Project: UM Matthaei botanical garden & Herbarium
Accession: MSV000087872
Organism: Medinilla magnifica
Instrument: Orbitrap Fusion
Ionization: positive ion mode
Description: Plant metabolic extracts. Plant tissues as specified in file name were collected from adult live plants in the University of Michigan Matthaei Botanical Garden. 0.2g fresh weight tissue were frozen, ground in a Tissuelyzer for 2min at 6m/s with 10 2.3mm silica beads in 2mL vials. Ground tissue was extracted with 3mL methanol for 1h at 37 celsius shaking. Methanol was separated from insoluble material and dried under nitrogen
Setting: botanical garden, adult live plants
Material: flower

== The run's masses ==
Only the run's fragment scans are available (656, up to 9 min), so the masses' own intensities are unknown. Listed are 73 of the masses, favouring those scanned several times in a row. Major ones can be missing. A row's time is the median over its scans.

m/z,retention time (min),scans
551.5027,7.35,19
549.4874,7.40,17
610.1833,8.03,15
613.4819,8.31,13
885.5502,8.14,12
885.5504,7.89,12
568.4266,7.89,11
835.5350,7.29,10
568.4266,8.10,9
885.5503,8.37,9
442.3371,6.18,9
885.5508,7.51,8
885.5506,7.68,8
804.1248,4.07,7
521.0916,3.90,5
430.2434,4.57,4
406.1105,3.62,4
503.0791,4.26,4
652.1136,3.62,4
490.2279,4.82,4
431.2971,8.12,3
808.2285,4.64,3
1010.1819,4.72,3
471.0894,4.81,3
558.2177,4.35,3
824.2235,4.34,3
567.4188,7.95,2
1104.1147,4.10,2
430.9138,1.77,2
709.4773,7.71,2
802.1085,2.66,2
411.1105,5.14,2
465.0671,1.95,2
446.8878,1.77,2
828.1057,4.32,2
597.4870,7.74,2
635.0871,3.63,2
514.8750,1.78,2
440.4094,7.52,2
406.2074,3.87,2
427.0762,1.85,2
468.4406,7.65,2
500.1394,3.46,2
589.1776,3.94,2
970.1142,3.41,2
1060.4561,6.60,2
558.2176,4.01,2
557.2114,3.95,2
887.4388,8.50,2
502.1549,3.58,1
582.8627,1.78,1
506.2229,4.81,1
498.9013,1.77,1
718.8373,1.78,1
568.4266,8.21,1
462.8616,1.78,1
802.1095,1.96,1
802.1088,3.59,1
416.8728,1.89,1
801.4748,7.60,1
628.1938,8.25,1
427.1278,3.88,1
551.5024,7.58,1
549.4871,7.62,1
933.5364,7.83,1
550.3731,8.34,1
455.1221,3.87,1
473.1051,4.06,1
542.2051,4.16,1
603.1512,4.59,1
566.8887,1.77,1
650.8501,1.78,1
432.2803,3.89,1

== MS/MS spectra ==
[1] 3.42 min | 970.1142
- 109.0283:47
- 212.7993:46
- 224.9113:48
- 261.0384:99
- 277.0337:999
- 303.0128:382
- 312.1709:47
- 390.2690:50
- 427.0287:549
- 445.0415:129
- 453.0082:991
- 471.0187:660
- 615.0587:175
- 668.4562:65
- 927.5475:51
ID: [M+NH4]+ of C41H28O27; a weak lead is O=C(O)c1cc(O)c(O)c(O)c1Oc1cc2c(c(O)c1O)-c1c(cc(O)c(O)c1O)C(=O)OC1C(COC2=O)OC(O)C2OC(=O)c3cc(O)c(O)c(O)c3-c3c(cc(O)c(O)c3O)C(=O)OC21 or something close to it.
Peak assignments: 471.0187 C21H11O13+; 445.0415 C20H13O12+; 427.0287 C20H11O11+; 277.0337 C13H9O7+; 261.0384 C13H9O6+; 109.0283 C6H5O2+

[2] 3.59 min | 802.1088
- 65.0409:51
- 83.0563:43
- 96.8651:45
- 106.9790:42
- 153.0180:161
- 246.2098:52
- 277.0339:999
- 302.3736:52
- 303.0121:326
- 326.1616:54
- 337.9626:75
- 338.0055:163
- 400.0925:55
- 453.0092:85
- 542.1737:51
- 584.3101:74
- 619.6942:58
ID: [M+NH4]+ of C34H24O22; a weak lead is O=C(OC1C(O)OC(CO)C(O)C1OC(=O)c1cc(O)c(O)c(O)c1Oc1cc2c(=O)oc3c(O)c(O)cc4c(=O)oc(c1O)c2c34)c1cc(O)c(O)c(O)c1 or something close to it.
Peak assignments: 277.0339 C13H9O7+; 153.0180 C7H5O4+

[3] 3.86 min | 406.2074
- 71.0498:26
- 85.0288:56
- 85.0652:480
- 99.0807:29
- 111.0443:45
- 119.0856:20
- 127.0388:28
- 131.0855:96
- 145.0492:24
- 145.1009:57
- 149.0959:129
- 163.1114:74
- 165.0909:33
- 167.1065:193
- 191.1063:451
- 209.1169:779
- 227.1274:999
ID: Neutral formula C18H28O9 ([M+NH4]+); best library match 12:4+3O fatty acyl hexoside, SMILES O=C(O)CC1CCC(=O)C1CC=CCCOC1OC(CO)C(O)C(O)C1O. Stereochemistry is not determined.
Peak assignments: 227.1274 C12H19O4+; 209.1169 C12H17O3+; 191.1063 C12H15O2+; 167.1065 C10H15O2+; 165.0909 C10H13O2+; 163.1114 C11H15O+; 149.0959 C10H13O+; 145.1009 C11H13+; 145.0492 C6H9O4+; 131.0855 C10H11+; 127.0388 C6H7O3+; 111.0443 C6H7O2+; 99.0807 C6H11O+; 85.0652 C5H9O+; 85.0288 C4H5O2+; 71.0498 C4H7O+

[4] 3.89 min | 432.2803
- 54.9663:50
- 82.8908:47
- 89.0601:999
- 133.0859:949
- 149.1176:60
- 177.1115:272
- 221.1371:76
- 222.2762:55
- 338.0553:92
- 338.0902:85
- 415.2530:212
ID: [M+NH4]+ of C18H38O10, probably Nonaethylene glycol, OCCOCCOCCOCCOCCOCCOCCOCCOCCO.
Peak assignments: 415.2530 C18H39O10+; 177.1115 C8H17O4+ from *CCOCCOCCOCCO; 149.1176 C7H17O3+; 133.0859 C6H13O3+ from *CCOCCOCCO; 89.0601 C4H9O2+ from *CCOCCO
Ranked candidates for C18H38O10 [M+NH4]+: Nonaethylene glycol, OCCOCCOCCOCCOCCOCCOCCOCCOCCO (0.86); none of these (0.14)

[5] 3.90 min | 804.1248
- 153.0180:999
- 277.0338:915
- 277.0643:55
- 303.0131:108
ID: [M+NH4]+ of C34H26O22; a weak lead is O=C(OC1OC2COC(=O)c3cc(O)c(O)c(O)c3-c3c(cc(O)c(O)c3O)C(=O)OC(C2O)C1OC(=O)c1cc(O)c(O)c(O)c1)c1cc(O)c(O)c(O)c1 or something close to it. Class: Tannins.
Peak assignments: 277.0338 C13H9O7+; 153.0180 C7H5O4+

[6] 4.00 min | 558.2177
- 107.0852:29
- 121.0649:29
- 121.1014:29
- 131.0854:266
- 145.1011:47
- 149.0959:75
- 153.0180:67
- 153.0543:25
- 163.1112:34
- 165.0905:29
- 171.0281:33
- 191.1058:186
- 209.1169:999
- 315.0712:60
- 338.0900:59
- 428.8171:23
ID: [M+NH4]+ of C25H32O13; a weak lead is O=C(O)CC1CCC(=O)C1CC=CCCOC1OC(COC(=O)c2cc(O)c(O)c(O)c2)C(O)C(O)C1O or something close to it.
Peak assignments: 315.0712 C13H15O9+; 209.1169 C12H17O3+; 153.0180 C7H5O4+; 149.0959 C10H13O+; 145.1011 C11H13+; 131.0854 C10H11+
Ranked candidates for C25H32O13 [M+NH4]+: O=C(O)CC1CCC(=O)C1CC=CCCOC1OC(COC(=O)c2cc(O)c(O)c(O)c2)C(O)C(O)C1O (0.24); CC(C=CCC1C(=O)CCC1CC(=O)O)OC1OC(COC(=O)c2cc(O)c(O)c(O)c2)C(O)C(O)C1O (0.22); none of these (0.54)

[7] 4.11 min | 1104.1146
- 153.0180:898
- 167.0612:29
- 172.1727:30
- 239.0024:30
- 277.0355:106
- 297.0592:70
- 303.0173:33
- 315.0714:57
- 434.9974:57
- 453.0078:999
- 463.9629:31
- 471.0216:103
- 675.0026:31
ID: [M+NH4]+ of C48H30O30; a weak lead is O=C(OC1C(OC(=O)c2cc(O)c(O)c(O)c2Oc2cc3c(=O)oc4c(O)c(O)cc5c(=O)oc(c2O)c3c45)C(O)OC2COC(=O)c3cc(O)c(O)c(O)c3-c3c(cc(O)c(O)c3O)C(=O)OC21)c1cc(O)c(O)c(O)c1 or something close to it.
Peak assignments: 471.0216 C21H11O13+; 315.0714 C13H15O9+; 277.0355 C13H9O7+; 153.0180 C7H5O4+

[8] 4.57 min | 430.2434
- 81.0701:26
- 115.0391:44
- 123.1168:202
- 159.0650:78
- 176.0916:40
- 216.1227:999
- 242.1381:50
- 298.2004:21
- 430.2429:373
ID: [M+H]+ of C21H35NO8, probably COC(=O)CCC(=O)OCCN1C(C)(C)CC(OC(=O)CCC(=O)OC)CC1(C)C.
Peak assignments: 430.2429 C21H36NO8+ precursor; 242.1381 C12H20NO4+; 216.1227 C10H18NO4+; 159.0650 C7H11O4+ from *CCOC(=O)CCC(=O)OC; 123.1168 C9H15+; 115.0391 C5H7O3+ from *C(=O)CCC(=O)OC
Ranked candidates for C21H35NO8 [M+H]+: COC(=O)CCC(=O)OCCN1C(C)(C)CC(OC(=O)CCC(=O)OC)CC1(C)C (0.77); none of these (0.23)

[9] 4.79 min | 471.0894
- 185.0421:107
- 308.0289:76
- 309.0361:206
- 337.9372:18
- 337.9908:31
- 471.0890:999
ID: [M+Na]+ of C21H20O11; probably Kaempferol-3-O-glucoside, O=c1c(OC2OC(CO)C(O)C(O)C2O)c(-c2ccc(O)cc2)oc2cc(O)cc(O)c12 or a near isomer.
Peak assignments: 471.0890 C21H20NaO11+ precursor; 309.0361 C15H10NaO6+; 308.0289 C15H9NaO6+•; 185.0421 C6H10NaO5+

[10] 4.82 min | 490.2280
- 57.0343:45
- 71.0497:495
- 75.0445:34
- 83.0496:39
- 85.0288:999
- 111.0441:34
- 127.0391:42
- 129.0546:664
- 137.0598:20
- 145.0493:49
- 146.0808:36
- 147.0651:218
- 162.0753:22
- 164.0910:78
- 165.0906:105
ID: [M+NH4]+ of C22H32O11; a weak lead is Eugenol rutinoside, C=CCc1ccc(OC2OC(COC3OC(C)C(O)C(O)C3O)C(O)C(O)C2O)c(OC)c1 or something close to it.
Peak assignments: 165.0906 C10H13O2+; 164.0910 C6H14NO4+; 147.0651 C6H11O4+; 145.0493 C6H9O4+; 129.0546 C6H9O3+; 127.0391 C6H7O3+; 85.0288 C4H5O2+; 71.0497 C4H7O+; 57.0343 C3H5O+
Ranked candidates for C22H32O11 [M+NH4]+: Eugenol rutinoside, C=CCc1ccc(OC2OC(COC3OC(C)C(O)C(O)C3O)C(O)C(O)C2O)c(OC)c1 (0.35); none of these (0.65)

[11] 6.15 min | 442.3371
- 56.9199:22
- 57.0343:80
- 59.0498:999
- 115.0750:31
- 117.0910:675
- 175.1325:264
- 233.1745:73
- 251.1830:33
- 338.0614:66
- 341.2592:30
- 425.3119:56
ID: [M+NH4]+ of C21H44O8, probably PPG (7), CC(O)COC(C)COC(C)COC(C)COC(C)COC(C)COC(C)CO.
Peak assignments: 425.3119 C21H45O8+; 233.1745 C12H25O4+; 175.1325 C9H19O3+; 117.0910 C6H13O2+; 59.0498 C3H7O+; 57.0343 C3H5O+
Ranked candidates for C21H44O8 [M+NH4]+: PPG (7), CC(O)COC(C)COC(C)COC(C)COC(C)COC(C)COC(C)CO (0.86); CC(O)COCC(C)OCC(C)OCC(C)OCC(C)OCC(C)OCC(C)O (0.03); none of these (0.11)

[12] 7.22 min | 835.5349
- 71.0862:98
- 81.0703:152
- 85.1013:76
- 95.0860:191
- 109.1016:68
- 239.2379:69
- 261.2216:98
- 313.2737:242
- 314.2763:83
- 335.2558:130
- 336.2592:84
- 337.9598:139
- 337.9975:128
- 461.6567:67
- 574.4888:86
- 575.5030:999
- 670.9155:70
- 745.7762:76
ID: C43H80O13P+; most likely C43H79O13P as [M+H]+. No structure assigned. Class: Glycerophospholipids.
Peak assignments: 575.5030 C37H67O4+; 313.2737 C19H37O3+; 261.2216 C18H29O+; 239.2379 C16H31O+; 109.1016 C8H13+; 95.0860 C7H11+; 85.1013 C6H13+; 81.0703 C6H9+; 71.0862 C5H11+

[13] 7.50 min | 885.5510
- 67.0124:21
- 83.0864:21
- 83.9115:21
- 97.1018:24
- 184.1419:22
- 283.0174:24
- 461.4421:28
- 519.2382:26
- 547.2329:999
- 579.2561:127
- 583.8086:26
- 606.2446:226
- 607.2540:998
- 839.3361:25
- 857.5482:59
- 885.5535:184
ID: [M+H]+ of C55H72N4O6; a weak lead is Pheophytin-b, C=Cc1c(C)c2cc3nc(c4c5[nH]c(cc6nc(cc1[nH]2)C(C=O)=C6CC)c(C)c5C(=O)C4C(=O)OC)C(CCC(=O)OCC=C(C)CCCC(C)CCCC(C)CCCC(C)C)C3C or something close to it.
Peak assignments: 885.5535 C55H73N4O6+ precursor; 607.2540 C35H35N4O6+; 547.2329 C33H31N4O4+

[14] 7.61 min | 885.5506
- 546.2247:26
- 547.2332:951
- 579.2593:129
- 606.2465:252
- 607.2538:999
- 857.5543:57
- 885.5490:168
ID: [M+H]+ of C55H72N4O6; a weak lead is Pheophytin-b, C=Cc1c(C)c2cc3nc(c4c5[nH]c(cc6nc(cc1[nH]2)C(C=O)=C6CC)c(C)c5C(=O)C4C(=O)OC)C(CCC(=O)OCC=C(C)CCCC(C)CCCC(C)CCCC(C)C)C3C or something close to it.
Peak assignments: 885.5490 C55H73N4O6+ precursor; 857.5543 C54H73N4O5+; 607.2538 C35H35N4O6+; 606.2465 C35H34N4O6+•; 579.2593 C34H35N4O5+; 547.2332 C33H31N4O4+

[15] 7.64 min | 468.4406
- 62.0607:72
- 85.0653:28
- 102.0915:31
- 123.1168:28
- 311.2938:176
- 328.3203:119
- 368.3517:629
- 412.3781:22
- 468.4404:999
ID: [M+H]+ of C29H57NO3; probably CCCCCCCCCCCCCCCCCC(=O)OCCN1C(C)(C)CC(O)CC1(C)C or a near isomer.
Peak assignments: 468.4404 C29H58NO3+ precursor; 368.3517 C23H46NO2+; 328.3203 C20H42NO2+; 311.2938 C20H39O2+; 123.1168 C9H15+; 102.0915 C5H12NO+; 85.0653 C5H9O+; 62.0607 C2H8NO+

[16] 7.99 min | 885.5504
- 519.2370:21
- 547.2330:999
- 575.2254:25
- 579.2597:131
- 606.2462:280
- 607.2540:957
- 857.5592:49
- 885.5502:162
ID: [M+H]+ of C55H72N4O6; a weak lead is Pheophytin-b, C=Cc1c(C)c2cc3nc(c4c5[nH]c(cc6nc(cc1[nH]2)C(C=O)=C6CC)c(C)c5C(=O)C4C(=O)OC)C(CCC(=O)OCC=C(C)CCCC(C)CCCC(C)CCCC(C)C)C3C or something close to it. Class: Tetrapyrroles and derivatives.
Peak assignments: 885.5502 C55H73N4O6+ precursor; 857.5592 C54H73N4O5+; 607.2540 C35H35N4O6+; 606.2462 C35H34N4O6+•; 579.2597 C34H35N4O5+; 547.2330 C33H31N4O4+

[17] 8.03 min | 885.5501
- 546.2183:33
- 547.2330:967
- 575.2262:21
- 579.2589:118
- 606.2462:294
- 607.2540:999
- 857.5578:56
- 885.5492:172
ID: [M+H]+ of C55H72N4O6; a weak lead is Pheophytin-b, C=Cc1c(C)c2cc3nc(c4c5[nH]c(cc6nc(cc1[nH]2)C(C=O)=C6CC)c(C)c5C(=O)C4C(=O)OC)C(CCC(=O)OCC=C(C)CCCC(C)CCCC(C)CCCC(C)C)C3C or something close to it. Class: Tetrapyrroles and derivatives.
Peak assignments: 885.5492 C55H73N4O6+ precursor; 857.5578 C54H73N4O5+; 607.2540 C35H35N4O6+; 606.2462 C35H34N4O6+•; 579.2589 C34H35N4O5+; 547.2330 C33H31N4O4+

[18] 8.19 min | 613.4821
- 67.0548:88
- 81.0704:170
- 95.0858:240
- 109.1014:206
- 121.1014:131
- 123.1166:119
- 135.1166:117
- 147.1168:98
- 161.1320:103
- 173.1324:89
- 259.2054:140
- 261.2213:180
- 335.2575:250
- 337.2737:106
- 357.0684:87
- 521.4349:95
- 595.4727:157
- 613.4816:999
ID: C39H65O5+; most likely C39H64O5 as [M+H]+. No structure assigned.
Peak assignments: 613.4816 C39H65O5+ precursor; 595.4727 C39H63O4+; 521.4349 C36H57O2+; 337.2737 C21H37O3+; 335.2575 C21H35O3+; 261.2213 C18H29O+; 259.2054 C18H27O+; 173.1324 C13H17+; 161.1320 C12H17+; 147.1168 C11H15+; 135.1166 C10H15+; 123.1166 C9H15+; 121.1014 C9H13+; 109.1014 C8H13+; 95.0858 C7H11+; 81.0704 C6H9+; 67.0548 C5H7+

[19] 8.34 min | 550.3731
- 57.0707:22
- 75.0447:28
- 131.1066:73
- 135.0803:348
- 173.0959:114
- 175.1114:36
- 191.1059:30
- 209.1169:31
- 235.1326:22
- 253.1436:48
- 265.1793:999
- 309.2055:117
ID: Tentatively CCCCOCCOCC(O)COc1ccc(C(C)(C)c2ccc(OCC(O)COCCCC)cc2)cc1 (C31H48O7, [M+NH4]+).
Peak assignments: 309.2055 C18H29O4+; 265.1793 C16H25O3+; 253.1436 C14H21O4+; 173.0959 C12H13O+; 135.0803 C9H11O+; 131.1066 C7H15O2+
Ranked candidates for C31H48O7 [M+NH4]+: CCCCOCCOCC(O)COc1ccc(C(C)(C)c2ccc(OCC(O)COCCCC)cc2)cc1 (0.65); CC(C)COCCOCC(O)COc1ccc(C(C)(C)c2ccc(OCC(O)COCC(C)C)cc2)cc1 (in silico) (0.03); none of these (0.32)

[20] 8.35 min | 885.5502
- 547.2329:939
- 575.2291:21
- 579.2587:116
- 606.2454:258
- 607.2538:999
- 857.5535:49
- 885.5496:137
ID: [M+H]+ of C55H72N4O6; a weak lead is Pheophytin-b, C=Cc1c(C)c2cc3nc(c4c5[nH]c(cc6nc(cc1[nH]2)C(C=O)=C6CC)c(C)c5C(=O)C4C(=O)OC)C(CCC(=O)OCC=C(C)CCCC(C)CCCC(C)CCCC(C)C)C3C or something close to it.
Peak assignments: 885.5496 C55H73N4O6+ precursor; 607.2538 C35H35N4O6+; 606.2454 C35H34N4O6+•; 579.2587 C34H35N4O5+; 547.2329 C33H31N4O4+

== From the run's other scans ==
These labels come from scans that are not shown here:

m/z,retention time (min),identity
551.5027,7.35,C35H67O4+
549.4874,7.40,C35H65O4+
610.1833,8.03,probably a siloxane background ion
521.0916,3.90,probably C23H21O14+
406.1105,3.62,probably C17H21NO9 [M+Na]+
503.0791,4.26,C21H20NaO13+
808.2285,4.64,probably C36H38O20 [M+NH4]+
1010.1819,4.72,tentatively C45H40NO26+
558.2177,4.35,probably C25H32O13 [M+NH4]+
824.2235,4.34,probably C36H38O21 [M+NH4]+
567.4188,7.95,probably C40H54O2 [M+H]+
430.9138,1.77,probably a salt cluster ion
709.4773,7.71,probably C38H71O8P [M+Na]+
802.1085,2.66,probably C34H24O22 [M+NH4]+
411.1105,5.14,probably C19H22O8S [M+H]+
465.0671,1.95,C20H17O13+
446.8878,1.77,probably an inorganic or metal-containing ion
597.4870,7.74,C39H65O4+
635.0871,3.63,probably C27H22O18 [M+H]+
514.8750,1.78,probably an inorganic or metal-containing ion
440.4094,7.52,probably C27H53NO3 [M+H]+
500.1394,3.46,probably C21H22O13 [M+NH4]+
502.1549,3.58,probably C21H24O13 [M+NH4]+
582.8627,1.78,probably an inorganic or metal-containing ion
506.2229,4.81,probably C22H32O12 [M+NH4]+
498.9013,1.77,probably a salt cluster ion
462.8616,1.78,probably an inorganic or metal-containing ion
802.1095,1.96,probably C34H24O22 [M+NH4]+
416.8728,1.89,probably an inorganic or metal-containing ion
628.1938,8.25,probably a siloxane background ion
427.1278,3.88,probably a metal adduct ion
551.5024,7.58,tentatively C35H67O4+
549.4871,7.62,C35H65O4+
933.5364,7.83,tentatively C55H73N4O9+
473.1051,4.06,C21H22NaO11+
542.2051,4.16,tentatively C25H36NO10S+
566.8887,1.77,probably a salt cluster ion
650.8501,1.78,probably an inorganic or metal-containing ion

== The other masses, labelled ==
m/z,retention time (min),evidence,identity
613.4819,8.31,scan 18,probably C39H64O5 [M+H]+
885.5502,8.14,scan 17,"tentatively Pheophytin-b or an isomer, C55H72N4O6 [M+H]+"
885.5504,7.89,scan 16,"tentatively Pheophytin-b or an isomer, C55H72N4O6 [M+H]+"
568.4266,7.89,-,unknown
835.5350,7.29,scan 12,probably C43H79O13P [M+H]+
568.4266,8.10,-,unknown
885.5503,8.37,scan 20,"tentatively Pheophytin-b or an isomer, C55H72N4O6 [M+H]+"
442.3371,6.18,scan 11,"likely PPG (7), C21H44O8 [M+NH4]+, usually a lab contaminant"
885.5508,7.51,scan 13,"tentatively Pheophytin-b or an isomer, C55H72N4O6 [M+H]+"
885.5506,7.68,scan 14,"tentatively Pheophytin-b or an isomer, C55H72N4O6 [M+H]+"
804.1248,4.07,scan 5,"tentatively O=C(OC1OC2COC(=O)c3cc(O)c(O)c(O)c3-c3c(cc(O)c(O)c3O)C(=O)OC(C2O)C1OC(=O)c1cc(O)c(O)c(O)c1)c1cc(O)c(O)c(O)c1 or an isomer, C34H26O22 [M+NH4]+"
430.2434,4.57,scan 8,"likely COC(=O)CCC(=O)OCCN1C(C)(C)CC(OC(=O)CCC(=O)OC)CC1(C)C, C21H35NO8 [M+H]+, usually a lab contaminant"
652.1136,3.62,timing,probably [M+NH4]+ of the molecule that gives 635.0871 (C27H22O18)
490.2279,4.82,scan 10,"tentatively Eugenol rutinoside or an isomer, C22H32O11 [M+NH4]+"
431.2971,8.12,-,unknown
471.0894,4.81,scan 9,"likely Kaempferol-3-O-glucoside or an isomer, C21H20O11 [M+Na]+"
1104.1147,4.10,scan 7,"tentatively O=C(OC1C(OC(=O)c2cc(O)c(O)c(O)c2Oc2cc3c(=O)oc4c(O)c(O)cc5c(=O)oc(c2O)c3c45)C(O)OC2COC(=O)c3cc(O)c(O)c(O)c3-c3c(cc(O)c(O)c3O)C(=O)OC21)c1cc(O)c(O)c(O)c1 or an isomer, C48H30O30 [M+NH4]+"
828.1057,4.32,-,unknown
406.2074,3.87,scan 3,"putatively 12:4+3O fatty acyl hexoside or an isomer, C18H28O9 [M+NH4]+"
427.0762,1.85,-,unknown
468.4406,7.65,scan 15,"likely CCCCCCCCCCCCCCCCCC(=O)OCCN1C(C)(C)CC(O)CC1(C)C or an isomer, C29H57NO3 [M+H]+, usually a lab contaminant"
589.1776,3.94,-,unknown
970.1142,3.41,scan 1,"tentatively O=C(O)c1cc(O)c(O)c(O)c1Oc1cc2c(c(O)c1O)-c1c(cc(O)c(O)c1O)C(=O)OC1C(COC2=O)OC(O)C2OC(=O)c3cc(O)c(O)c(O)c3-c3c(cc(O)c(O)c3O)C(=O)OC21 or an isomer, C41H28O27 [M+NH4]+"
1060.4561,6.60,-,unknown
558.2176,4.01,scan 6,"tentatively O=C(O)CC1CCC(=O)C1CC=CCCOC1OC(COC(=O)c2cc(O)c(O)c(O)c2)C(O)C(O)C1O or an isomer, C25H32O13 [M+NH4]+"
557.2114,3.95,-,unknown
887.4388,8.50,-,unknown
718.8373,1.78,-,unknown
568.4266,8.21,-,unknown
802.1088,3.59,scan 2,"tentatively O=C(OC1C(O)OC(CO)C(O)C1OC(=O)c1cc(O)c(O)c(O)c1Oc1cc2c(=O)oc3c(O)c(O)cc4c(=O)oc(c1O)c2c34)c1cc(O)c(O)c(O)c1 or an isomer, C34H24O22 [M+NH4]+"
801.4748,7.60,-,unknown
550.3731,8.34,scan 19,"tentatively CCCCOCCOCC(O)COc1ccc(C(C)(C)c2ccc(OCC(O)COCCCC)cc2)cc1, C31H48O7 [M+NH4]+, usually a lab contaminant"
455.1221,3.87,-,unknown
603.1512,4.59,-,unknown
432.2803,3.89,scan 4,"likely Nonaethylene glycol, C18H38O10 [M+NH4]+, usually a lab contaminant"

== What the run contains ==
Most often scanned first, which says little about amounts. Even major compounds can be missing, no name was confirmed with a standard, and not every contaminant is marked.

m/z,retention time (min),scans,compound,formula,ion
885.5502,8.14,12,tentatively Pheophytin-b or an isomer,C55H72N4O6,[M+H]+
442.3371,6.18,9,"likely PPG (7), usually a lab contaminant",C21H44O8,[M+NH4]+
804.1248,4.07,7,tentatively O=C(OC1OC2COC(=O)c3cc(O)c(O)c(O)c3-c3c(cc(O)c(O)c3O)C(=O)OC(C2O)C1OC(=O)c1cc(O)c(O)c(O)c1)c1cc(O)c(O)c(O)c1 or an isomer,C34H26O22,[M+NH4]+
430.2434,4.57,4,"likely COC(=O)CCC(=O)OCCN1C(C)(C)CC(OC(=O)CCC(=O)OC)CC1(C)C, usually a lab contaminant",C21H35NO8,[M+H]+
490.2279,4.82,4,tentatively Eugenol rutinoside or an isomer,C22H32O11,[M+NH4]+
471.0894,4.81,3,likely Kaempferol-3-O-glucoside or an isomer,C21H20O11,[M+Na]+
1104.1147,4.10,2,tentatively O=C(OC1C(OC(=O)c2cc(O)c(O)c(O)c2Oc2cc3c(=O)oc4c(O)c(O)cc5c(=O)oc(c2O)c3c45)C(O)OC2COC(=O)c3cc(O)c(O)c(O)c3-c3c(cc(O)c(O)c3O)C(=O)OC21)c1cc(O)c(O)c(O)c1 or an isomer,C48H30O30,[M+NH4]+
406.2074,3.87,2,putatively 12:4+3O fatty acyl hexoside or an isomer,C18H28O9,[M+NH4]+
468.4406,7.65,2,"likely CCCCCCCCCCCCCCCCCC(=O)OCCN1C(C)(C)CC(O)CC1(C)C or an isomer, usually a lab contaminant",C29H57NO3,[M+H]+
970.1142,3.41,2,tentatively O=C(O)c1cc(O)c(O)c(O)c1Oc1cc2c(c(O)c1O)-c1c(cc(O)c(O)c1O)C(=O)OC1C(COC2=O)OC(O)C2OC(=O)c3cc(O)c(O)c(O)c3-c3c(cc(O)c(O)c3O)C(=O)OC21 or an isomer,C41H28O27,[M+NH4]+
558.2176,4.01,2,tentatively O=C(O)CC1CCC(=O)C1CC=CCCOC1OC(COC(=O)c2cc(O)c(O)c(O)c2)C(O)C(O)C1O or an isomer,C25H32O13,[M+NH4]+
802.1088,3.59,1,tentatively O=C(OC1C(O)OC(CO)C(O)C1OC(=O)c1cc(O)c(O)c(O)c1Oc1cc2c(=O)oc3c(O)c(O)cc4c(=O)oc(c1O)c2c34)c1cc(O)c(O)c(O)c1 or an isomer,C34H24O22,[M+NH4]+
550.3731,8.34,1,"tentatively CCCCOCCOCC(O)COc1ccc(C(C)(C)c2ccc(OCC(O)COCCCC)cc2)cc1, usually a lab contaminant",C31H48O7,[M+NH4]+
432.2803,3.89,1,"likely Nonaethylene glycol, usually a lab contaminant",C18H38O10,[M+NH4]+